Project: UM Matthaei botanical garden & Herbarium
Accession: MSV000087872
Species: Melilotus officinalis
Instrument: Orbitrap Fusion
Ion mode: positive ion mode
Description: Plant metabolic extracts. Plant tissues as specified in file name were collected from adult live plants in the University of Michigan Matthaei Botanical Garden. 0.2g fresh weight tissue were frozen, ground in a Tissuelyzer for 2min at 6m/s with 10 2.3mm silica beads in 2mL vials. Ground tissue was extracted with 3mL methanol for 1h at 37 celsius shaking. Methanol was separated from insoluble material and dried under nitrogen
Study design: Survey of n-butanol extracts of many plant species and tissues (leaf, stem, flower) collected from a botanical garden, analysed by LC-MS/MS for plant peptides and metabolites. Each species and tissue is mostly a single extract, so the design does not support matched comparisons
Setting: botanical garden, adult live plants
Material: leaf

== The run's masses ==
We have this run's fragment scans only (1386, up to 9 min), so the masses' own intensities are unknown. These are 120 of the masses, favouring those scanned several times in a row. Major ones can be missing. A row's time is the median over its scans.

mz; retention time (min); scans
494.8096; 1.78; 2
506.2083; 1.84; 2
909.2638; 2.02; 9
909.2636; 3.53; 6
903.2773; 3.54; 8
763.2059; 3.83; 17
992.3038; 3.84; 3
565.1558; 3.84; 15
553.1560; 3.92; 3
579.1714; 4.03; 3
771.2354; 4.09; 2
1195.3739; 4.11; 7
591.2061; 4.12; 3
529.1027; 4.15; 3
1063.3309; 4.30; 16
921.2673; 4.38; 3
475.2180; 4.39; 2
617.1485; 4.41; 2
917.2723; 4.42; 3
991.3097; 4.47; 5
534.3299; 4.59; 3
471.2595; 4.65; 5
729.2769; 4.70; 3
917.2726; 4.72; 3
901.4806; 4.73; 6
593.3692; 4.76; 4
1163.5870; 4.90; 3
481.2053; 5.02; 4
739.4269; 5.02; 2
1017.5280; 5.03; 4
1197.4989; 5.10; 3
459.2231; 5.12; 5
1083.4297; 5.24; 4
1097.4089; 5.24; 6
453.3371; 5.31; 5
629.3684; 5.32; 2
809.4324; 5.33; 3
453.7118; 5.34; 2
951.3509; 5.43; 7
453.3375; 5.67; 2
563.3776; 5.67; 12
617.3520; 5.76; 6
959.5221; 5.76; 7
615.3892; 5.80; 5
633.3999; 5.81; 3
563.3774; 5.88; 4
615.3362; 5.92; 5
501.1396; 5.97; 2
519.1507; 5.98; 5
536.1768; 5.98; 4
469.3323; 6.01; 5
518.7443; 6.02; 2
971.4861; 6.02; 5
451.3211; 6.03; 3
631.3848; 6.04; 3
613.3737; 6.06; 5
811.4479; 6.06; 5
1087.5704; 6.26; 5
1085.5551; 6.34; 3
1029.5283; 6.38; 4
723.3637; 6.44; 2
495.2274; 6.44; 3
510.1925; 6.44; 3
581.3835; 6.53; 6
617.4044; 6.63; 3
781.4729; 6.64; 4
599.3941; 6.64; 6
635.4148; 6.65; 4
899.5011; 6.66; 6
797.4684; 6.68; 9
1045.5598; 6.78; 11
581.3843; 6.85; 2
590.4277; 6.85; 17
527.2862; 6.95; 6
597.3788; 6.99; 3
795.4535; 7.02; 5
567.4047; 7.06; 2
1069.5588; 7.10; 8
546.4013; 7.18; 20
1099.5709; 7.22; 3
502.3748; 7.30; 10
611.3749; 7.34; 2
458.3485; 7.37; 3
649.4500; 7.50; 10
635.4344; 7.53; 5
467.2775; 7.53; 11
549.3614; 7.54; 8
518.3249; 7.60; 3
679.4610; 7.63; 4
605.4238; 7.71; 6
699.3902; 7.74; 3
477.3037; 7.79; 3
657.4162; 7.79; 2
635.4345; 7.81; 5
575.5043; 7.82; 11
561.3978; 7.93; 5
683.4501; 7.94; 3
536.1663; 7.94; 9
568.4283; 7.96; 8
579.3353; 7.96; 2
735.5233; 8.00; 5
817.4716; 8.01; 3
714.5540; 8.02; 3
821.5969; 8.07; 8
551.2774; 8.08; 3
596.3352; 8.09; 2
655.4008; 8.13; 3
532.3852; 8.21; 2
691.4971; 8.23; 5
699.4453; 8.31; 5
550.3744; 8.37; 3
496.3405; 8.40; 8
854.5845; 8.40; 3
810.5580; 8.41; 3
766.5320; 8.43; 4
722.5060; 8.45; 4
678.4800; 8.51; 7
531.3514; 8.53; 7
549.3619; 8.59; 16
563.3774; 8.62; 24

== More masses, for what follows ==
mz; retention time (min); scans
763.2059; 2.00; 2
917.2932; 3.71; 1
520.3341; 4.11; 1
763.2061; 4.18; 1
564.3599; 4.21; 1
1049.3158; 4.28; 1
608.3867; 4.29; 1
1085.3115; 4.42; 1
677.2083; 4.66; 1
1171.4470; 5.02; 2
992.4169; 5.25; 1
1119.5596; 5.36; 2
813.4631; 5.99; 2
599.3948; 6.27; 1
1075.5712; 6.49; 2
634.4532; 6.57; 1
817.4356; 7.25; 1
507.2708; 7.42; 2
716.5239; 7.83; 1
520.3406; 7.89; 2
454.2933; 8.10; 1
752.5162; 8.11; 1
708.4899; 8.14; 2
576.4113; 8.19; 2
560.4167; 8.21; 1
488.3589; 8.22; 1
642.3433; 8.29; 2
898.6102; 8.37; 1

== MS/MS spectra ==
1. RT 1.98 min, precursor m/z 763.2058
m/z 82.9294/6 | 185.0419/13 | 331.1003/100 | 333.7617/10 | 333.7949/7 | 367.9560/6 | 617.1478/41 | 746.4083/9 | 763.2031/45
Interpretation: [M+Na]+ of C33H40O19; a weak lead is CC1OC(Oc2c(-c3ccc(O)cc3)oc3cc(OC4OC(CO)C(O)C(O)C4OC4OC(C)C(O)C(O)C4O)cc(O)c3c2=O)C(O)C(O)C1O or something close to it.
Peaks: 763.2031: precursor; 617.1478: C27H30NaO15+; 331.1003: C12H20NaO9+; 185.0419: C6H10NaO5+
Candidates for C33H40O19 [M+Na]+, with the chance of each: 16% CC1OC(Oc2c(-c3ccc(O)cc3)oc3cc(OC4OC(CO)C(O)C(O)C4OC4OC(C)C(O)C(O)C4O)cc(O)c3c2=O)C(O)C(O)C1O; 16% Kaempferol-3-Glucoside-2''-Rhamnoside-7-Rhamnoside, CC1OC(Oc2cc(O)c3c(=O)c(OC4OC(CO)C(O)C(O)C4OC4OC(C)C(O)C(O)C4O)c(-c4ccc(O)cc4)oc3c2)C(O)C(O)C1O; 16% Kaempferol-3-O-robinoside-7-O-rhamnoside, CC1OC(OCC2OC(Oc3c(-c4ccc(O)cc4)oc4cc(OC5OC(C)C(O)C(O)C5O)cc(O)c4c3=O)C(O)C(O)C2O)C(O)C(O)C1O; 52% not listed

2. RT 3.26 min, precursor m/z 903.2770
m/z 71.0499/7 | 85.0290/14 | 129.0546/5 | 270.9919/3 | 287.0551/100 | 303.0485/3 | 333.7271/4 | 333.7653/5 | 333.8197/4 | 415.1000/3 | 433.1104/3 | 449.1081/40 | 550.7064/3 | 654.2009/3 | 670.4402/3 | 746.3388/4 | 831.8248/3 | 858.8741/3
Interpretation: Level 3: C39H50O24 | [M+H]+ | CC1OC(OCC2OC(Oc3c(-c4ccc(O)cc4)oc4cc(OC5OC(CO)C(O)C(O)C5OC5OC(C)C(O)C(O)C5O)cc(O)c4c3=O)C(O)C(O)C2O)C(O)C(O)C1O or isomer.
Peaks: 449.1081: C21H21O11+; 287.0551: C15H11O6+; 129.0546: C6H9O3+; 85.0290: C4H5O2+; 71.0499: C4H7O+

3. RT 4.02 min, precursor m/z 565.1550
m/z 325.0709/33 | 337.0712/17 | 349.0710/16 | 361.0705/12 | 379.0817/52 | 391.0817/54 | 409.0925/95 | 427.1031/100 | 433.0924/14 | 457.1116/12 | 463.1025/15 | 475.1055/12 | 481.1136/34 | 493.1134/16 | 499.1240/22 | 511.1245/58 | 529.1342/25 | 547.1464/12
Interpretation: [M+H]+, C26H28O14, Oc1ccc(-c2cc(=O)c3c(O)c(C4OCC(O)C(O)C4O)c(O)c(C4OC(CO)C(O)C(O)C4O)c3o2)cc1, Isoschaftoside [level 2] Ambiguous: Schaftoside (O=c1cc(-c2ccc(O)cc2)oc2c(C3OCC(O)C(O)C3O)c(O)c(C3OC(CO)C(O)C(O)C3O)c(O)c12) fits too.
Peaks: 529.1342: C26H25O12+ (2 H2O lost); 511.1245: C26H23O11+ (3 H2O lost); 499.1240: C25H23O11+; 493.1134: C26H21O10+; 481.1136: C25H21O10+; 463.1025: C25H19O9+; 433.0924: C24H17O8+; 427.1031: C22H19O9+; 337.0712: C19H13O6+; 325.0709: C18H13O6+

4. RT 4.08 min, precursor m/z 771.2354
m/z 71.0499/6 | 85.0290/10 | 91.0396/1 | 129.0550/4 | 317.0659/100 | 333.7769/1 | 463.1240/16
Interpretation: [M+H]+ of C34H42O20; a weak lead is COc1cc(-c2oc3cc(OC4OC(COC5OC(C)C(O)C(O)C5O)C(O)C(O)C4O)cc(O)c3c(=O)c2OC2OC(C)C(O)C(O)C2O)ccc1O or something close to it.
Peaks: 463.1240: C22H23O11+; 317.0659: C16H13O7+; 85.0290: C4H5O2+; 71.0499: C4H7O+

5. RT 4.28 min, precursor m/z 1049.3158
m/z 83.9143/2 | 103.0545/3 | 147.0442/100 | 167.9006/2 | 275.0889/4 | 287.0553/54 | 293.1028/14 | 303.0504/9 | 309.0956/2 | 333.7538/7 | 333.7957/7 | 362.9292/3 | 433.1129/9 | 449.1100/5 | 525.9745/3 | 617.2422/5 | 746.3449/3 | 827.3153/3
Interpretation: [M+H]+ of C48H56O26; a weak lead is CC1OC(Oc2cc(O)c3c(=O)c(OC4OC(C)C(O)C(OC5OC(COC(=O)C=Cc6ccc(O)cc6)C(O)C(O)C5O)C4OC4OC(CO)C(O)C(O)C4O)c(-c4ccc(O)cc4)oc3c2)C(O)C(O)C1O or something close to it.
Peaks: 449.1100: C21H21O11+; 433.1129: C21H21O10+; 303.0504: C15H11O7+; 293.1028: C15H17O6+; 287.0553: C15H11O6+; 147.0442: C9H7O2+

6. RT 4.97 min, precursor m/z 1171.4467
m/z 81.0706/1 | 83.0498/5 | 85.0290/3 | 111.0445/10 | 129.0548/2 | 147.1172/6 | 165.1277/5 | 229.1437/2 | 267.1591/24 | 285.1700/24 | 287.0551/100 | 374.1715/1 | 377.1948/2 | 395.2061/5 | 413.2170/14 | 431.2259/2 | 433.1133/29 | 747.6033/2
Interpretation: [2M+H]+ of C30H35NO11; a weak lead is COc1ccc(-c2coc3cc(OC4OC(COC(=O)CC5CCNCC5)C(O)C(O)C4O)c(OC)cc3c2=O)cc1 or something close to it. This ion alone may not settle the call.
Peaks: 433.1133: C21H21O10+; 413.2170: C21H33O8+; 395.2061: C21H31O7+; 287.0551: C15H11O6+; 285.1700: C15H25O5+; 267.1591: C15H23O4+; 165.1277: C11H17O+; 147.1172: C11H15+; 111.0445: C6H7O2+; 83.0498: C5H7O+

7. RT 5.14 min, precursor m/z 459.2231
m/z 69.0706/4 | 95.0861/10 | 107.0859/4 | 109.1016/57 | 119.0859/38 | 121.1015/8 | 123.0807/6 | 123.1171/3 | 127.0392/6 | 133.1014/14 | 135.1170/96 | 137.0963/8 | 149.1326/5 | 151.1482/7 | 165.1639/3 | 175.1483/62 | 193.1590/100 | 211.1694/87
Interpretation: [M+H]+ of C22H34O10; a weak lead is CC1=CC(=O)CC(C)(C)C1CCC(C)OC1OC(COC(=O)CC(=O)O)C(O)C(O)C1O or something close to it. Class: Fatty Acyls.
Peaks: 211.1694: C13H23O2+; 193.1590: C13H21O+; 175.1483: C13H19+; 151.1482: C11H19+; 149.1326: C11H17+; 137.0963: C9H13O+; 135.1170: C10H15+; 133.1014: C10H13+; 127.0392: C6H7O3+; 123.0807: C8H11O+; 121.1015: C9H13+; 119.0859: C9H11+; 109.1016: C8H13+; 107.0859: C8H11+; 95.0861: C7H11+; 69.0706: C5H9+

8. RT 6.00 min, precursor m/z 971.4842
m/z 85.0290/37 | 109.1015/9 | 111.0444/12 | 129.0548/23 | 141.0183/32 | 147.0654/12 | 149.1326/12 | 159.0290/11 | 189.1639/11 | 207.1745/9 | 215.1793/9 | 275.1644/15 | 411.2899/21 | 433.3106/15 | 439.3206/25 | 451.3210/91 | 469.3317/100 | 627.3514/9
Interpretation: [M+H]+ of C48H74O20; a weak lead is CC1OC(OC2C(OC3C(OC4CCC5(C)C(CCC6(C)C5CC=C5C7CC(C)(C(=O)O)CC(=O)C7(C)CCC56C)C4(C)CO)OC(C(=O)O)C(O)C3O)OC(CO)C(O)C2O)C(O)C(O)C1O or something close to it.
Peaks: 469.3317: C30H45O4+; 451.3210: C30H43O3+; 439.3206: C29H43O3+; 433.3106: C30H41O2+; 411.2899: C27H39O3+; 275.1644: C17H23O3+; 215.1793: C16H23+; 207.1745: C14H23O+; 189.1639: C14H21+; 159.0290: C6H7O5+; 149.1326: C11H17+; 147.0654: C6H11O4+; 141.0183: C6H5O4+; 129.0548: C6H9O3+; 111.0444: C6H7O2+; 109.1015: C8H13+; 85.0290: C4H5O2+

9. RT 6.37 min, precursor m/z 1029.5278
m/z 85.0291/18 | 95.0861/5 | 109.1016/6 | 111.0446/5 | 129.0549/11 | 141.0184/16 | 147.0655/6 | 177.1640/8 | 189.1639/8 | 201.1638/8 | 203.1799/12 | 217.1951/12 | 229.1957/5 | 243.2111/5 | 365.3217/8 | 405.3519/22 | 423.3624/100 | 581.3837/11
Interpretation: [M+H]+ of C51H80O21; probably Pisumsaponin I, CC1OC(OC2C(OC3C(OC4CCC5(C)C(CCC6(C)C5CC=C5C7CC(C)(C)CC(OC(=O)CC(=O)O)C7(C)CCC56C)C4(C)CO)OC(C(=O)O)C(O)C3O)OC(CO)C(O)C2O)C(O)C(O)C1O or a near isomer.
Peaks: 581.3837: C36H53O6+; 423.3624: C30H47O+; 405.3519: C30H45+; 365.3217: C27H41+; 243.2111: C18H27+; 229.1957: C17H25+; 217.1951: C16H25+; 203.1799: C15H23+; 201.1638: C15H21+; 189.1639: C14H21+; 177.1640: C13H21+; 147.0655: C6H11O4+; 141.0184: C6H5O4+; 129.0549: C6H9O3+; 111.0446: C6H7O2+; 109.1016: C8H13+; 95.0861: C7H11+; 85.0291: C4H5O2+
Candidates for C51H80O21 [M+H]+, with the chance of each: 8% Pisumsaponin I, CC1OC(OC2C(OC3C(OC4CCC5(C)C(CCC6(C)C5CC=C5C7CC(C)(C)CC(OC(=O)CC(=O)O)C7(C)CCC56C)C4(C)CO)OC(C(=O)O)C(O)C3O)OC(CO)C(O)C2O)C(O)C(O)C1O; 6% 3-(4'O-Malonyl)Rha(1-2)Gal(1-2)GluA-Soyasaponenol B( NMR), CC1OC(OC2C(OC3C(OC4CCC5(C)C(CCC6(C)C5CC=C5C7CC(C)(C)CC(O)C7(C)CCC56C)C4(C)CO)OC(C(=O)O)C(O)C3O)OC(CO)C(O)C2O)C(O)C(O)C1OC(=O)CC(=O)O; 86% not listed

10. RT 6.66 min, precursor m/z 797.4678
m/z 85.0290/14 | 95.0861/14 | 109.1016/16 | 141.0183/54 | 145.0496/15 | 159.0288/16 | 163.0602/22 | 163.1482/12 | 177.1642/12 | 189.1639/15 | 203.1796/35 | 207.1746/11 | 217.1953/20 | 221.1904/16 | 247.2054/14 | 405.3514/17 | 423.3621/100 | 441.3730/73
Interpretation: [M+H]+ of C42H68O14; a weak lead is Soyasaponin III, CC1(C)CC(O)C2(C)CCC3(C)C(=CCC4C5(C)CCC(OC6OC(C(=O)O)C(O)C(O)C6OC6OC(CO)C(O)C(O)C6O)C(C)(CO)C5CCC43C)C2C1 or something close to it.
Peaks: 441.3730: C30H49O2+; 423.3621: C30H47O+; 405.3514: C30H45+; 247.2054: C17H27O+; 221.1904: C15H25O+; 217.1953: C16H25+; 207.1746: C14H23O+; 203.1796: C15H23+; 189.1639: C14H21+; 177.1642: C13H21+; 163.1482: C12H19+; 163.0602: C6H11O5+; 159.0288: C6H7O5+; 145.0496: C6H9O4+; 141.0183: C6H5O4+; 109.1016: C8H13+; 95.0861: C7H11+; 85.0290: C4H5O2+
Candidates for C42H68O14 [M+H]+, with the chance of each: 29% Soyasaponin III, CC1(C)CC(O)C2(C)CCC3(C)C(=CCC4C5(C)CCC(OC6OC(C(=O)O)C(O)C(O)C6OC6OC(CO)C(O)C(O)C6O)C(C)(CO)C5CCC43C)C2C1; 71% not listed

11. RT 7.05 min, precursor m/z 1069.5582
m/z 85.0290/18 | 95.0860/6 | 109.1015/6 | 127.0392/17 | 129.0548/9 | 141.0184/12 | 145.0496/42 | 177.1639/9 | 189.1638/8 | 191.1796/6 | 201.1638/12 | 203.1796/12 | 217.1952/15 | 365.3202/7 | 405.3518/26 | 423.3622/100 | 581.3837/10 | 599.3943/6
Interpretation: [M+H]+ of C54H84O21; probably Soyasaponin bg, CC1=C(O)C(=O)CC(OC2CC(C)(C)CC3C4=CCC5C6(C)CCC(OC7OC(C(=O)O)C(O)C(O)C7OC7OC(CO)C(O)C(O)C7OC7OC(C)C(O)C(O)C7O)C(C)(CO)C6CCC5(C)C4(C)CCC23C)O1 or a near isomer.
Peaks: 599.3943: C36H55O7+; 423.3622: C30H47O+; 405.3518: C30H45+; 365.3202: C27H41+; 217.1952: C16H25+; 203.1796: C15H23+; 201.1638: C15H21+; 191.1796: C14H23+; 189.1638: C14H21+; 177.1639: C13H21+; 145.0496: C6H9O4+; 141.0184: C6H5O4+; 129.0548: C6H9O3+; 127.0392: C6H7O3+; 109.1015: C8H13+; 95.0860: C7H11+; 85.0290: C4H5O2+
Candidates, with the chance of each: 20% Soyasaponin bg, CC1=C(O)C(=O)CC(OC2CC(C)(C)CC3C4=CCC5C6(C)CCC(OC7OC(C(=O)O)C(O)C(O)C7OC7OC(CO)C(O)C(O)C7OC7OC(C)C(O)C(O)C7O)C(C)(CO)C6CCC5(C)C4(C)CCC23C)O1 as [M+H]+; 3% Primulic acid, CC1OC(OC2C(OC3CCC4(C)C(CCC5(C)C4CC=C4C6CC(C)(C)CCC6(CO)C(O)CC45C)C3(C)C)OC(C(=O)O)C(OC3OC(COC4OC(CO)C(O)C(O)C4O)C(O)C(O)C3O)C2O)C(O)C(O)C1O as [M+H-2H2O]+; 77% not listed

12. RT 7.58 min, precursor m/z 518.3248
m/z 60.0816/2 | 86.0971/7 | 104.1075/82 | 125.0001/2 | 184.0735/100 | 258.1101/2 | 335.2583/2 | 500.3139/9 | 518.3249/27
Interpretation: [M+H]+ of LPC 18:3, C26H48NO7P (rule-based lipid annotation). The chain is known only by its carbons and double bonds.
Peaks: 518.3249: precursor; 500.3139: C26H47NO6P+ (H2O lost); 184.0735: C5H15NO4P+; 104.1075: C5H14NO+; 86.0971: C5H12N+

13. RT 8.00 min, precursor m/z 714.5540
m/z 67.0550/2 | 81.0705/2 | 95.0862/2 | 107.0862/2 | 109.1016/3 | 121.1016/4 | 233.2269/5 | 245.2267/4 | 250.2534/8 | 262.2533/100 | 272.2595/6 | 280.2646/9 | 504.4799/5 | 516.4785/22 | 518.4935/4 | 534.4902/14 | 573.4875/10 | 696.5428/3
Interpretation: Tentatively the lipid HexCer 34:2;O3 (C40H75NO9, [M+H]+).
Peaks: 573.4875: C37H65O4+; 534.4902: C34H64NO3+; 518.4935: C34H64NO2+; 516.4785: C34H62NO2+; 504.4799: C33H62NO2+; 280.2646: C18H34NO+; 272.2595: C16H34NO2+; 262.2533: C18H32N+; 250.2534: C17H32N+; 233.2269: C17H29+

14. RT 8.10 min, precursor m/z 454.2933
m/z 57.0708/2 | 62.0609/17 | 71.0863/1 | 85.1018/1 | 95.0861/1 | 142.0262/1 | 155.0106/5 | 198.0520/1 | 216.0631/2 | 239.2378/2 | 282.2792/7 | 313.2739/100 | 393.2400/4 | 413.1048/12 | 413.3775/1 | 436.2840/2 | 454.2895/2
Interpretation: Fragments are those of a lysophosphatidylethanolamine. Mass fits LPE 16:0, C21H44NO7P, as [M+H]+.
Peaks: 454.2895: precursor; 393.2400: C19H38O6P+ (C2H7NO lost); 313.2739: C19H37O3+; 282.2792: C18H36NO+; 155.0106: C3H8O5P+; 62.0609: C2H8NO+

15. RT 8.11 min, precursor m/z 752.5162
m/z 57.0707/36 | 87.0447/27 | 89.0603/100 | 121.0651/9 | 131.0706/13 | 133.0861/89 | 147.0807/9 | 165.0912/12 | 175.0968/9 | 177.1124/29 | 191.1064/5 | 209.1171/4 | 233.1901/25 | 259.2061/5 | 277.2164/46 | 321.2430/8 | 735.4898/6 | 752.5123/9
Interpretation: Likely CC(C)(C)CC(C)(C)c1ccc(OCCOCCOCCOCCOCCOCCOCCOCCOCCOCCOCCOCCO)cc1 (C38H70O13, [M+NH4]+).
Peaks: 752.5123: precursor; 735.4898: C38H71O13+ (NH3 lost); 321.2430: C20H33O3+ (*CCOCCOCCOc1ccc(C(C)(C)CC(C)(C)C)cc1); 277.2164: C18H29O2+ (*CCOCCOc1ccc(C(C)(C)CC(C)(C)C)cc1); 259.2061: C18H27O+; 233.1901: C16H25O+ (*CCOc1ccc(C(C)(C)CC(C)(C)C)cc1); 209.1171: C12H17O3+; 191.1064: C12H15O2+; 177.1124: C8H17O4+ (*CCOCCOCCOCCO); 175.0968: C8H15O4+; 165.0912: C10H13O2+; 147.0807: C10H11O+; 133.0861: C6H13O3+ (*CCOCCOCCO); 131.0706: C6H11O3+; 121.0651: C8H9O+; 89.0603: C4H9O2+ (*CCOCCO); 87.0447: C4H7O2+; 57.0707: C4H9+ (*C(C)(C)C)
Candidates for C38H70O13 [M+NH4]+, with the chance of each: 74% CC(C)(C)CC(C)(C)c1ccc(OCCOCCOCCOCCOCCOCCOCCOCCOCCOCCOCCOCCO)cc1; 4% CCCCCCCCc1ccc(OCCOCCOCCOCCOCCOCCOCCOCCOCCOCCOCCOCCO)cc1; 22% not listed

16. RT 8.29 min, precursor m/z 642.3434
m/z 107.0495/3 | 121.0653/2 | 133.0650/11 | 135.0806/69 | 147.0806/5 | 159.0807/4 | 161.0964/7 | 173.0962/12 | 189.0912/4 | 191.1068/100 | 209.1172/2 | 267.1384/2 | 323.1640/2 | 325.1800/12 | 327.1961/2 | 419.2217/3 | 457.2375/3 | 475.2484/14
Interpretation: Likely CC(C)(c1ccc(OCC(O)COc2ccc(C(C)(C)c3ccc(OCC4CO4)cc3)cc2)cc1)c1ccc(OCC2CO2)cc1 (C39H44O7, [M+NH4]+). Class: Benzene and substituted derivatives.
Peaks: 475.2484: C30H35O5+; 325.1800: C21H25O3+; 191.1068: C12H15O2+ (*C(C)(C)c1ccc(OCC2CO2)cc1); 173.0962: C12H13O+; 161.0964: C11H13O+; 159.0807: C11H11O+; 147.0806: C10H11O+; 135.0806: C9H11O+; 133.0650: C9H9O+
Candidates for C39H44O7 [M+NH4]+, with the chance of each: 70% CC(C)(c1ccc(OCC(O)COc2ccc(C(C)(C)c3ccc(OCC4CO4)cc3)cc2)cc1)c1ccc(OCC2CO2)cc1; 30% not listed

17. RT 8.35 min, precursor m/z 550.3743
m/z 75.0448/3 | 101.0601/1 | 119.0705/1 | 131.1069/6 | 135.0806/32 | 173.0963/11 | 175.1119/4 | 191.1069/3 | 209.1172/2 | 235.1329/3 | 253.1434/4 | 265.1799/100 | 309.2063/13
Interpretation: [M+NH4]+ of C31H48O7; best candidate, uncertain: CCCCOCCOCC(O)COc1ccc(C(C)(C)c2ccc(OCC(O)COCCCC)cc2)cc1. Class: Benzene and substituted derivatives.
Peaks: 309.2063: C18H29O4+; 265.1799: C16H25O3+; 253.1434: C14H21O4+; 173.0963: C12H13O+; 135.0806: C9H11O+; 131.1069: C7H15O2+
Candidates for C31H48O7 [M+NH4]+, with the chance of each: 65% CCCCOCCOCC(O)COc1ccc(C(C)(C)c2ccc(OCC(O)COCCCC)cc2)cc1; 3% CC(C)COCCOCC(O)COc1ccc(C(C)(C)c2ccc(OCC(O)COCC(C)C)cc2)cc1 (in silico); 32% not listed

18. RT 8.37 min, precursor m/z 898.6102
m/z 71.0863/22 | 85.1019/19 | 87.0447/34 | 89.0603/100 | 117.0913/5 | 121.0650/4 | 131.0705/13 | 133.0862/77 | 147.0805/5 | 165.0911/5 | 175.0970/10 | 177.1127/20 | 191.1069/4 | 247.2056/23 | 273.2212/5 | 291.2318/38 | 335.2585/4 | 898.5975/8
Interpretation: [M+NH4]+ of C45H84O16; a weak lead is CCCCCCCCCc1ccc(OCCOCCOCCOCCOCCOCCOCCOCCOCCOCCOCCOCCOCCOCCOCCO)cc1 or something close to it.
Peaks: 335.2585: C21H35O3+; 291.2318: C19H31O2+; 273.2212: C19H29O+; 247.2056: C17H27O+; 191.1069: C12H15O2+; 177.1127: C8H17O4+; 175.0970: C8H15O4+; 165.0911: C10H13O2+; 147.0805: C10H11O+; 133.0862: C6H13O3+; 131.0705: C6H11O3+; 121.0650: C8H9O+; 117.0913: C6H13O2+; 89.0603: C4H9O2+; 87.0447: C4H7O2+; 85.1019: C6H13+; 71.0863: C5H11+
Candidates for C45H84O16 [M+NH4]+, with the chance of each: 39% CCCCCCCCCc1ccc(OCCOCCOCCOCCOCCOCCOCCOCCOCCOCCOCCOCCOCCOCCOCCO)cc1; 4% CCC(C)CCC(CC)c1ccc(OCCOCCOCCOCCOCCOCCOCCOCCOCCOCCOCCOCCOCCOCCOCCO)cc1; 57% not listed

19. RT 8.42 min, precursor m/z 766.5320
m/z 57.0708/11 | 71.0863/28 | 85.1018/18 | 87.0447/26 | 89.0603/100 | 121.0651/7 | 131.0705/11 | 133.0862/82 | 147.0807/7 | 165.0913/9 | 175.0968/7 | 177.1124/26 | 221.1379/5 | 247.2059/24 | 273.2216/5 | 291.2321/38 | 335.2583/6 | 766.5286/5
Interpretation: [M+NH4]+ of C39H72O13; a weak lead is CCCCCCCCCc1ccc(OCCOCCOCCOCCOCCOCCOCCOCCOCCOCCOCCOCCO)cc1 or something close to it.
Peaks: 766.5286: precursor; 335.2583: C21H35O3+; 291.2321: C19H31O2+; 273.2216: C19H29O+; 247.2059: C17H27O+; 177.1124: C8H17O4+; 175.0968: C8H15O4+; 165.0913: C10H13O2+; 147.0807: C10H11O+; 133.0862: C6H13O3+; 131.0705: C6H11O3+; 121.0651: C8H9O+; 89.0603: C4H9O2+; 87.0447: C4H7O2+; 85.1018: C6H13+; 71.0863: C5H11+; 57.0708: C4H9+
Candidates for C39H72O13 [M+NH4]+, with the chance of each: 33% CCCCCCCCCc1ccc(OCCOCCOCCOCCOCCOCCOCCOCCOCCOCCOCCOCCO)cc1; 4% CCCCCCC(C)(C)c1ccc(OCCOCCOCCOCCOCCOCCOCCOCCOCCOCCOCCOCCO)cc1; 63% not listed

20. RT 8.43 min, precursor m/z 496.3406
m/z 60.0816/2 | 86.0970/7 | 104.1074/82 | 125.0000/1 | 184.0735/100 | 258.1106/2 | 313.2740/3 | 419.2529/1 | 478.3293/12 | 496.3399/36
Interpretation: Level 3: LPC 16:0 | C24H50NO7P | [M+H]+. The spectrum gives chain length, not branching or attachment site.
Peaks: 496.3399: precursor; 478.3293: C24H49NO6P+ (H2O lost); 184.0735: C5H15NO4P+; 104.1074: C5H14NO+; 86.0970: C5H12N+

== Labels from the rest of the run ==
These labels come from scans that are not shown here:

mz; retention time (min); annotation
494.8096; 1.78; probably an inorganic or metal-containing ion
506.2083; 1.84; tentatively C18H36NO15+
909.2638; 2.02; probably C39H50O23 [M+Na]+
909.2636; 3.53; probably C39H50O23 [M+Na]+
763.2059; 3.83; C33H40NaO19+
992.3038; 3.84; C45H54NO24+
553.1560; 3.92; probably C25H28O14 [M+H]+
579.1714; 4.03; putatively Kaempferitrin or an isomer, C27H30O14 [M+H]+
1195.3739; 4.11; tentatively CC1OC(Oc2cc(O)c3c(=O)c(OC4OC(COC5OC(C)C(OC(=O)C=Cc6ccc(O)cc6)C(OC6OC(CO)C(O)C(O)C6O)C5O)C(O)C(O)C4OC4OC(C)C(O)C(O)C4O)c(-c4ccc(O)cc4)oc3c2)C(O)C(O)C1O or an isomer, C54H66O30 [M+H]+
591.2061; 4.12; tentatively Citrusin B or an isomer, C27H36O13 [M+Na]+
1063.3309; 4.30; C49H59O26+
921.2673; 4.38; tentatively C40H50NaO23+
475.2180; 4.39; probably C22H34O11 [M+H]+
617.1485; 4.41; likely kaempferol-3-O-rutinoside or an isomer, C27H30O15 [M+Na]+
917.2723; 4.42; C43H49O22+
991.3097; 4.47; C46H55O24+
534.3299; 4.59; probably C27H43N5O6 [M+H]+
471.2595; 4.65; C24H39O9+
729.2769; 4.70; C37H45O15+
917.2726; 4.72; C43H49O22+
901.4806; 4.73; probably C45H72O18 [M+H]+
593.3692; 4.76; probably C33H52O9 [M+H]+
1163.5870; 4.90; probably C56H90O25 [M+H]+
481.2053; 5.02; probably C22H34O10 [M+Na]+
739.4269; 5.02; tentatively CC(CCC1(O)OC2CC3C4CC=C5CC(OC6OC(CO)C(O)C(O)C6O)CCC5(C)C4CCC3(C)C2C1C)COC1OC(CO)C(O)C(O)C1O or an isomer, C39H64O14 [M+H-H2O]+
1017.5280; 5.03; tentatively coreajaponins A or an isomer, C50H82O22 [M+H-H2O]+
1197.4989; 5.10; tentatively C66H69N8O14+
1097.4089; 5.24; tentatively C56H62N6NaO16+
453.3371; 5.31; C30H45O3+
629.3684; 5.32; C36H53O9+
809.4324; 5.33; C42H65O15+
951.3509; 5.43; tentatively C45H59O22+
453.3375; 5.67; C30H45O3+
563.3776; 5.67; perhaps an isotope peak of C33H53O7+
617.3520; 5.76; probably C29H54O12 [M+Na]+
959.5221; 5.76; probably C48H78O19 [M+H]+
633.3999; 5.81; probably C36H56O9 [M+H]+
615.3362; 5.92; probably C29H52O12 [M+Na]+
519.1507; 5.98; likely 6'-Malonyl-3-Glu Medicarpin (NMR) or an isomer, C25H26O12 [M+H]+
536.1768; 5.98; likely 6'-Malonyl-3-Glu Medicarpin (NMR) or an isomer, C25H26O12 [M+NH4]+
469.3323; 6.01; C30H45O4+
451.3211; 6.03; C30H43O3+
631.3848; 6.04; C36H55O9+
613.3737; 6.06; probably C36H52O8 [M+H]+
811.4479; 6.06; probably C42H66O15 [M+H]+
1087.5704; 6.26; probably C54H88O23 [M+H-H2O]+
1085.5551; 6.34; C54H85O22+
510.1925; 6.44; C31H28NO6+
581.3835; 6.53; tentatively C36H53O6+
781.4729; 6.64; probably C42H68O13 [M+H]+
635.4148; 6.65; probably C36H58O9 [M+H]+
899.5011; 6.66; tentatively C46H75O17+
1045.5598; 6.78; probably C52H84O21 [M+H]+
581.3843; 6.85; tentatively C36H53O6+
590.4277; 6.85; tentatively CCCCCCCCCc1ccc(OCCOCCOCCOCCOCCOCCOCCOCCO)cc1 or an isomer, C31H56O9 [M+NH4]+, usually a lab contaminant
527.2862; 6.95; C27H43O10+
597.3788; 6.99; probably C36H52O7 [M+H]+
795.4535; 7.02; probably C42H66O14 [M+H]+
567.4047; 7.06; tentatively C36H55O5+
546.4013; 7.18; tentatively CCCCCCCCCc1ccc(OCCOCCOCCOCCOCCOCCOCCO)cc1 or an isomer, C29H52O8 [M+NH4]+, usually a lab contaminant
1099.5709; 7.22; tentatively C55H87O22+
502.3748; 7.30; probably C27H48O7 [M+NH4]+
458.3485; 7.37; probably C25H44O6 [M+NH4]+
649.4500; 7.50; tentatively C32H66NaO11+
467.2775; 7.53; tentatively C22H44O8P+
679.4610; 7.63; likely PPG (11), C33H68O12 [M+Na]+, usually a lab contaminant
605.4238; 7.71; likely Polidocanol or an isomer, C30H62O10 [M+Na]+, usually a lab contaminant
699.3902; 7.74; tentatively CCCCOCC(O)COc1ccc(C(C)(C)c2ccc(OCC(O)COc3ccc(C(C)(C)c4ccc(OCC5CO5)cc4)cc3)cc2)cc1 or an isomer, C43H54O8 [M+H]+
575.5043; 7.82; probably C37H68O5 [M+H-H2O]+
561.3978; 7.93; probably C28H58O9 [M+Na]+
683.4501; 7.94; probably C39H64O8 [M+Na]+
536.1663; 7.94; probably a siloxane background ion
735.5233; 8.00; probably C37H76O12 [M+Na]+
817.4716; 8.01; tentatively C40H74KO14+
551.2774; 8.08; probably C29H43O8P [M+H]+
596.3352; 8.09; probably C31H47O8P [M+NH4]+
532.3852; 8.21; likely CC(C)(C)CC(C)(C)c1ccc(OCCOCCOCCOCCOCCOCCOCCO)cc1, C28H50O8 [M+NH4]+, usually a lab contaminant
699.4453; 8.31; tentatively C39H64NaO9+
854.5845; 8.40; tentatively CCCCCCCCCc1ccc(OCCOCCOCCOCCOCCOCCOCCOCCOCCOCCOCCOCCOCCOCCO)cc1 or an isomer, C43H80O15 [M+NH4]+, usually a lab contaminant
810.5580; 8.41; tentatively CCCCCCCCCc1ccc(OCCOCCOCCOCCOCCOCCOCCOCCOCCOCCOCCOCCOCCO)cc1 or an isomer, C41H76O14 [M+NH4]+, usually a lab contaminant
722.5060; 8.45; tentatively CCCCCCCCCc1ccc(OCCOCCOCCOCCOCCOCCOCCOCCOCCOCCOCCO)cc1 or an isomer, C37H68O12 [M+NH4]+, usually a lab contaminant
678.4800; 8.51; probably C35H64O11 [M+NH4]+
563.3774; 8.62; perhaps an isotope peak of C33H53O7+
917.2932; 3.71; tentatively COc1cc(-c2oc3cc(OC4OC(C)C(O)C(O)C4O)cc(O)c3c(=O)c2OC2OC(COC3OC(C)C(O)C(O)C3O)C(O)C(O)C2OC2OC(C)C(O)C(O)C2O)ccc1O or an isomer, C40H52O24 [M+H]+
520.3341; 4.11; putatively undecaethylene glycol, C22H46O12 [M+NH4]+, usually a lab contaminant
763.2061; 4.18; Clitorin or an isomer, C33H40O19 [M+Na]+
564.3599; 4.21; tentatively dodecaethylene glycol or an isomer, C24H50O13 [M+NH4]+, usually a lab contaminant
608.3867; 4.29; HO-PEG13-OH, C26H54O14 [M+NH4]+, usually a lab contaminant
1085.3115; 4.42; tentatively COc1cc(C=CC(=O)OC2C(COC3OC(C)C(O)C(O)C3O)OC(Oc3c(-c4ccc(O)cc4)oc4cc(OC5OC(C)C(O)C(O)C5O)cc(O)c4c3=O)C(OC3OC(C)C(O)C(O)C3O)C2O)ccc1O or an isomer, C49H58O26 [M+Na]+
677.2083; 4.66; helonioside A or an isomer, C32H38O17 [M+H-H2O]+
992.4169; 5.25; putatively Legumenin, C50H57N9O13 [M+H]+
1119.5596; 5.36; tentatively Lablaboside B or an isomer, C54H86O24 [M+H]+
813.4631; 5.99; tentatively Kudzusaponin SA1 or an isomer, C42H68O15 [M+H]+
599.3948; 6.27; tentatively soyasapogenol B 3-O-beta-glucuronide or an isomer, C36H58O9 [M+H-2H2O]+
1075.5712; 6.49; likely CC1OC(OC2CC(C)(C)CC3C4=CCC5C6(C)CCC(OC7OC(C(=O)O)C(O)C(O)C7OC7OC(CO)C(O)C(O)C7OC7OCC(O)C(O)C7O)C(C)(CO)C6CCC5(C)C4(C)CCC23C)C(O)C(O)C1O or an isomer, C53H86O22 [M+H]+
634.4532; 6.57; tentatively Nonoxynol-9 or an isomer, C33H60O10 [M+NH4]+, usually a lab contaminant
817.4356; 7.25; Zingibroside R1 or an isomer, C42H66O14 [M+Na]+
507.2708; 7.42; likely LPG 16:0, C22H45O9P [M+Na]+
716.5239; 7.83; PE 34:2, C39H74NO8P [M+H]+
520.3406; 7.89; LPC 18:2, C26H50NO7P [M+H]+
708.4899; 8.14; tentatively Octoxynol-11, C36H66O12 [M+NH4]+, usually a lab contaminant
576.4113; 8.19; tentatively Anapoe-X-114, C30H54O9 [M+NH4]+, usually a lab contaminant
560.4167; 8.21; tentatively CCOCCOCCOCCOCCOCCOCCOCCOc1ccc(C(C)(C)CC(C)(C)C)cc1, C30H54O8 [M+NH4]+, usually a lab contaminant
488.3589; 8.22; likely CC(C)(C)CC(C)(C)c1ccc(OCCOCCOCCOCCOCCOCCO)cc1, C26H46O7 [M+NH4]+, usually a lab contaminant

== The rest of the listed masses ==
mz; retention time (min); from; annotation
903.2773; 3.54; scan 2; tentatively CC1OC(OCC2OC(Oc3c(-c4ccc(O)cc4)oc4cc(OC5OC(CO)C(O)C(O)C5OC5OC(C)C(O)C(O)C5O)cc(O)c4c3=O)C(O)C(O)C2O)C(O)C(O)C1O or an isomer, C39H50O24 [M+H]+
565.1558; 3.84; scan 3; putatively Isoschaftoside or an isomer, C26H28O14 [M+H]+
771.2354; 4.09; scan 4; tentatively COc1cc(-c2oc3cc(OC4OC(COC5OC(C)C(O)C(O)C5O)C(O)C(O)C4O)cc(O)c3c(=O)c2OC2OC(C)C(O)C(O)C2O)ccc1O or an isomer, C34H42O20 [M+H]+
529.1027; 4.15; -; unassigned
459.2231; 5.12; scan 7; tentatively CC1=CC(=O)CC(C)(C)C1CCC(C)OC1OC(COC(=O)CC(=O)O)C(O)C(O)C1O or an isomer, C22H34O10 [M+H]+
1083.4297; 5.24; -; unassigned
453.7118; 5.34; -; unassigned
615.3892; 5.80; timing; probably [M+H-H2O]+ of the molecule that gives 633.3999 (C36H56O9)
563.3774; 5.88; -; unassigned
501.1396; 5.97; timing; probably [M+H-H2O]+ of the molecule that gives 519.1507 (likely 6'-Malonyl-3-Glu Medicarpin (NMR) or an isomer)
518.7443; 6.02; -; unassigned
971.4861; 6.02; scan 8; tentatively CC1OC(OC2C(OC3C(OC4CCC5(C)C(CCC6(C)C5CC=C5C7CC(C)(C(=O)O)CC(=O)C7(C)CCC56C)C4(C)CO)OC(C(=O)O)C(O)C3O)OC(CO)C(O)C2O)C(O)C(O)C1O or an isomer, C48H74O20 [M+H]+
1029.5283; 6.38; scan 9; likely Pisumsaponin I or an isomer, C51H80O21 [M+H]+
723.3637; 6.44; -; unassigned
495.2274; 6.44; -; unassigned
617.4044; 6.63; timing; probably [M+H-H2O]+ of the molecule that gives 635.4148 (C36H58O9)
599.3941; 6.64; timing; probably [M+H-2H2O]+ of the molecule that gives 635.4148 (C36H58O9)
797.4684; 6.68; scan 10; tentatively Soyasaponin III or an isomer, C42H68O14 [M+H]+
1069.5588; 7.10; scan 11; likely Soyasaponin bg or an isomer, C54H84O21 [M+H]+
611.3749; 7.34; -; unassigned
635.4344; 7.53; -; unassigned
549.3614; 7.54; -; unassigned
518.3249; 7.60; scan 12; LPC 18:3, C26H48NO7P [M+H]+
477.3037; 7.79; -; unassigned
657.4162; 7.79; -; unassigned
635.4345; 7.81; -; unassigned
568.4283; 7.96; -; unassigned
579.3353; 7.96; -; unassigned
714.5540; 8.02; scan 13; tentatively HexCer 34:2;O3, C40H75NO9 [M+H]+
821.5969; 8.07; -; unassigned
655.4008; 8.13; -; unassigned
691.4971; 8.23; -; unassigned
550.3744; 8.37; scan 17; tentatively CCCCOCCOCC(O)COc1ccc(C(C)(C)c2ccc(OCC(O)COCCCC)cc2)cc1, C31H48O7 [M+NH4]+, usually a lab contaminant
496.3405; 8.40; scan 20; LPC 16:0, C24H50NO7P [M+H]+
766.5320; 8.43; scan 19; tentatively CCCCCCCCCc1ccc(OCCOCCOCCOCCOCCOCCOCCOCCOCCOCCOCCOCCO)cc1 or an isomer, C39H72O13 [M+NH4]+, usually a lab contaminant
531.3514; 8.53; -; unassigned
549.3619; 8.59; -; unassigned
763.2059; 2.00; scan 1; tentatively CC1OC(Oc2c(-c3ccc(O)cc3)oc3cc(OC4OC(CO)C(O)C(O)C4OC4OC(C)C(O)C(O)C4O)cc(O)c3c2=O)C(O)C(O)C1O or an isomer, C33H40O19 [M+Na]+
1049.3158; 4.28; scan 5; tentatively CC1OC(Oc2cc(O)c3c(=O)c(OC4OC(C)C(O)C(OC5OC(COC(=O)C=Cc6ccc(O)cc6)C(O)C(O)C5O)C4OC4OC(CO)C(O)C(O)C4O)c(-c4ccc(O)cc4)oc3c2)C(O)C(O)C1O or an isomer, C48H56O26 [M+H]+
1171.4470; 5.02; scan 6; tentatively COc1ccc(-c2coc3cc(OC4OC(COC(=O)CC5CCNCC5)C(O)C(O)C4O)c(OC)cc3c2=O)cc1 or an isomer, C30H35NO11 [2M+H]+
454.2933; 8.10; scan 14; LPE 16:0, C21H44NO7P [M+H]+
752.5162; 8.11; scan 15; likely CC(C)(C)CC(C)(C)c1ccc(OCCOCCOCCOCCOCCOCCOCCOCCOCCOCCOCCOCCO)cc1, C38H70O13 [M+NH4]+, usually a lab contaminant
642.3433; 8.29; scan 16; likely CC(C)(c1ccc(OCC(O)COc2ccc(C(C)(C)c3ccc(OCC4CO4)cc3)cc2)cc1)c1ccc(OCC2CO2)cc1, C39H44O7 [M+NH4]+, usually a lab contaminant
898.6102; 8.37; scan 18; tentatively CCCCCCCCCc1ccc(OCCOCCOCCOCCOCCOCCOCCOCCOCCOCCOCCOCCOCCOCCOCCO)cc1 or an isomer, C45H84O16 [M+NH4]+, usually a lab contaminant

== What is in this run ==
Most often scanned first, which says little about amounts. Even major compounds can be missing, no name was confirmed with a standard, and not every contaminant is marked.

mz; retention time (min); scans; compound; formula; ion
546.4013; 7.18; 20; tentatively CCCCCCCCCc1ccc(OCCOCCOCCOCCOCCOCCOCCO)cc1 or an isomer, usually a lab contaminant; C29H52O8; [M+NH4]+
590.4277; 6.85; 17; tentatively CCCCCCCCCc1ccc(OCCOCCOCCOCCOCCOCCOCCOCCO)cc1 or an isomer, usually a lab contaminant; C31H56O9; [M+NH4]+
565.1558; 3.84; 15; putatively Isoschaftoside or an isomer; C26H28O14; [M+H]+
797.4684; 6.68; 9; tentatively Soyasaponin III or an isomer; C42H68O14; [M+H]+
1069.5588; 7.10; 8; likely Soyasaponin bg or an isomer; C54H84O21; [M+H]+
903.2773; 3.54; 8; tentatively CC1OC(OCC2OC(Oc3c(-c4ccc(O)cc4)oc4cc(OC5OC(CO)C(O)C(O)C5OC5OC(C)C(O)C(O)C5O)cc(O)c4c3=O)C(O)C(O)C2O)C(O)C(O)C1O or an isomer; C39H50O24; [M+H]+
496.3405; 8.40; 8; LPC 16:0; C24H50NO7P; [M+H]+
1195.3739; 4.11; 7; tentatively CC1OC(Oc2cc(O)c3c(=O)c(OC4OC(COC5OC(C)C(OC(=O)C=Cc6ccc(O)cc6)C(OC6OC(CO)C(O)C(O)C6O)C5O)C(O)C(O)C4OC4OC(C)C(O)C(O)C4O)c(-c4ccc(O)cc4)oc3c2)C(O)C(O)C1O or an isomer; C54H66O30; [M+H]+
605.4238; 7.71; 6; likely Polidocanol or an isomer, usually a lab contaminant; C30H62O10; [M+Na]+
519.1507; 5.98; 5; likely 6'-Malonyl-3-Glu Medicarpin (NMR) or an isomer; C25H26O12; [M+H]+
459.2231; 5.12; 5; tentatively CC1=CC(=O)CC(C)(C)C1CCC(C)OC1OC(COC(=O)CC(=O)O)C(O)C(O)C1O or an isomer; C22H34O10; [M+H]+
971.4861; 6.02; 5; tentatively CC1OC(OC2C(OC3C(OC4CCC5(C)C(CCC6(C)C5CC=C5C7CC(C)(C(=O)O)CC(=O)C7(C)CCC56C)C4(C)CO)OC(C(=O)O)C(O)C3O)OC(CO)C(O)C2O)C(O)C(O)C1O or an isomer; C48H74O20; [M+H]+
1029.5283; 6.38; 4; likely Pisumsaponin I or an isomer; C51H80O21; [M+H]+
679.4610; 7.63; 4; likely PPG (11), usually a lab contaminant; C33H68O12; [M+Na]+
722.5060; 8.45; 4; tentatively CCCCCCCCCc1ccc(OCCOCCOCCOCCOCCOCCOCCOCCOCCOCCOCCO)cc1 or an isomer, usually a lab contaminant; C37H68O12; [M+NH4]+
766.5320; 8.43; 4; tentatively CCCCCCCCCc1ccc(OCCOCCOCCOCCOCCOCCOCCOCCOCCOCCOCCOCCO)cc1 or an isomer, usually a lab contaminant; C39H72O13; [M+NH4]+
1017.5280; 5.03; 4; tentatively coreajaponins A or an isomer; C50H82O22; [M+H-H2O]+
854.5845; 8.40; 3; tentatively CCCCCCCCCc1ccc(OCCOCCOCCOCCOCCOCCOCCOCCOCCOCCOCCOCCOCCOCCO)cc1 or an isomer, usually a lab contaminant; C43H80O15; [M+NH4]+
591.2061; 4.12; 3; tentatively Citrusin B or an isomer; C27H36O13; [M+Na]+
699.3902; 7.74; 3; tentatively CCCCOCC(O)COc1ccc(C(C)(C)c2ccc(OCC(O)COc3ccc(C(C)(C)c4ccc(OCC5CO5)cc4)cc3)cc2)cc1 or an isomer; C43H54O8; [M+H]+
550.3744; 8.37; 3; tentatively CCCCOCCOCC(O)COc1ccc(C(C)(C)c2ccc(OCC(O)COCCCC)cc2)cc1, usually a lab contaminant; C31H48O7; [M+NH4]+
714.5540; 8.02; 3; tentatively HexCer 34:2;O3; C40H75NO9; [M+H]+
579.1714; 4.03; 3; putatively Kaempferitrin or an isomer; C27H30O14; [M+H]+
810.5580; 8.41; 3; tentatively CCCCCCCCCc1ccc(OCCOCCOCCOCCOCCOCCOCCOCCOCCOCCOCCOCCOCCO)cc1 or an isomer, usually a lab contaminant; C41H76O14; [M+NH4]+
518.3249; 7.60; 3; LPC 18:3; C26H48NO7P; [M+H]+
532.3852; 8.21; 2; likely CC(C)(C)CC(C)(C)c1ccc(OCCOCCOCCOCCOCCOCCOCCO)cc1, usually a lab contaminant; C28H50O8; [M+NH4]+
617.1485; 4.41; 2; likely kaempferol-3-O-rutinoside or an isomer; C27H30O15; [M+Na]+
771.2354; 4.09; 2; tentatively COc1cc(-c2oc3cc(OC4OC(COC5OC(C)C(O)C(O)C5O)C(O)C(O)C4O)cc(O)c3c(=O)c2OC2OC(C)C(O)C(O)C2O)ccc1O or an isomer; C34H42O20; [M+H]+
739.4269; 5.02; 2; tentatively CC(CCC1(O)OC2CC3C4CC=C5CC(OC6OC(CO)C(O)C(O)C6O)CCC5(C)C4CCC3(C)C2C1C)COC1OC(CO)C(O)C(O)C1O or an isomer; C39H64O14; [M+H-H2O]+
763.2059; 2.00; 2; tentatively CC1OC(Oc2c(-c3ccc(O)cc3)oc3cc(OC4OC(CO)C(O)C(O)C4OC4OC(C)C(O)C(O)C4O)cc(O)c3c2=O)C(O)C(O)C1O or an isomer; C33H40O19; [M+Na]+
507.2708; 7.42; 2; likely LPG 16:0; C22H45O9P; [M+Na]+
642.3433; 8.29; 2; likely CC(C)(c1ccc(OCC(O)COc2ccc(C(C)(C)c3ccc(OCC4CO4)cc3)cc2)cc1)c1ccc(OCC2CO2)cc1, usually a lab contaminant; C39H44O7; [M+NH4]+
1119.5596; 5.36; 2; tentatively Lablaboside B or an isomer; C54H86O24; [M+H]+
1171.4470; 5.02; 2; tentatively COc1ccc(-c2coc3cc(OC4OC(COC(=O)CC5CCNCC5)C(O)C(O)C4O)c(OC)cc3c2=O)cc1 or an isomer; C30H35NO11; [2M+H]+
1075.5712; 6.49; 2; likely CC1OC(OC2CC(C)(C)CC3C4=CCC5C6(C)CCC(OC7OC(C(=O)O)C(O)C(O)C7OC7OC(CO)C(O)C(O)C7OC7OCC(O)C(O)C7O)C(C)(CO)C6CCC5(C)C4(C)CCC23C)C(O)C(O)C1O or an isomer; C53H86O22; [M+H]+
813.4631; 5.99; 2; tentatively Kudzusaponin SA1 or an isomer; C42H68O15; [M+H]+
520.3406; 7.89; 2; LPC 18:2; C26H50NO7P; [M+H]+
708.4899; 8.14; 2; tentatively Octoxynol-11, usually a lab contaminant; C36H66O12; [M+NH4]+
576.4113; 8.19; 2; tentatively Anapoe-X-114, usually a lab contaminant; C30H54O9; [M+NH4]+
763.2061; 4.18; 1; Clitorin or an isomer; C33H40O19; [M+Na]+
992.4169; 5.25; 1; putatively Legumenin; C50H57N9O13; [M+H]+
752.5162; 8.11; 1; likely CC(C)(C)CC(C)(C)c1ccc(OCCOCCOCCOCCOCCOCCOCCOCCOCCOCCOCCOCCO)cc1, usually a lab contaminant; C38H70O13; [M+NH4]+
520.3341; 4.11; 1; putatively undecaethylene glycol, usually a lab contaminant; C22H46O12; [M+NH4]+
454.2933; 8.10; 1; LPE 16:0; C21H44NO7P; [M+H]+
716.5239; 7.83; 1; PE 34:2; C39H74NO8P; [M+H]+
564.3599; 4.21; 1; tentatively dodecaethylene glycol or an isomer, usually a lab contaminant; C24H50O13; [M+NH4]+
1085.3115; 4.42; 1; tentatively COc1cc(C=CC(=O)OC2C(COC3OC(C)C(O)C(O)C3O)OC(Oc3c(-c4ccc(O)cc4)oc4cc(OC5OC(C)C(O)C(O)C5O)cc(O)c4c3=O)C(OC3OC(C)C(O)C(O)C3O)C2O)ccc1O or an isomer; C49H58O26; [M+Na]+
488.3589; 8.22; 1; likely CC(C)(C)CC(C)(C)c1ccc(OCCOCCOCCOCCOCCOCCO)cc1, usually a lab contaminant; C26H46O7; [M+NH4]+
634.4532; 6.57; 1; tentatively Nonoxynol-9 or an isomer, usually a lab contaminant; C33H60O10; [M+NH4]+
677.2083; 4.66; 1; helonioside A or an isomer; C32H38O17; [M+H-H2O]+
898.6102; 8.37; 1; tentatively CCCCCCCCCc1ccc(OCCOCCOCCOCCOCCOCCOCCOCCOCCOCCOCCOCCOCCOCCOCCO)cc1 or an isomer, usually a lab contaminant; C45H84O16; [M+NH4]+
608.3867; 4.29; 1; HO-PEG13-OH, usually a lab contaminant; C26H54O14; [M+NH4]+
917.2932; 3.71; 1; tentatively COc1cc(-c2oc3cc(OC4OC(C)C(O)C(O)C4O)cc(O)c3c(=O)c2OC2OC(COC3OC(C)C(O)C(O)C3O)C(O)C(O)C2OC2OC(C)C(O)C(O)C2O)ccc1O or an isomer; C40H52O24; [M+H]+
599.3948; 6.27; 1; tentatively soyasapogenol B 3-O-beta-glucuronide or an isomer; C36H58O9; [M+H-2H2O]+
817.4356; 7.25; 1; Zingibroside R1 or an isomer; C42H66O14; [M+Na]+
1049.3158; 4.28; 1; tentatively CC1OC(Oc2cc(O)c3c(=O)c(OC4OC(C)C(O)C(OC5OC(COC(=O)C=Cc6ccc(O)cc6)C(O)C(O)C5O)C4OC4OC(CO)C(O)C(O)C4O)c(-c4ccc(O)cc4)oc3c2)C(O)C(O)C1O or an isomer; C48H56O26; [M+H]+
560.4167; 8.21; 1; tentatively CCOCCOCCOCCOCCOCCOCCOCCOc1ccc(C(C)(C)CC(C)(C)C)cc1, usually a lab contaminant; C30H54O8; [M+NH4]+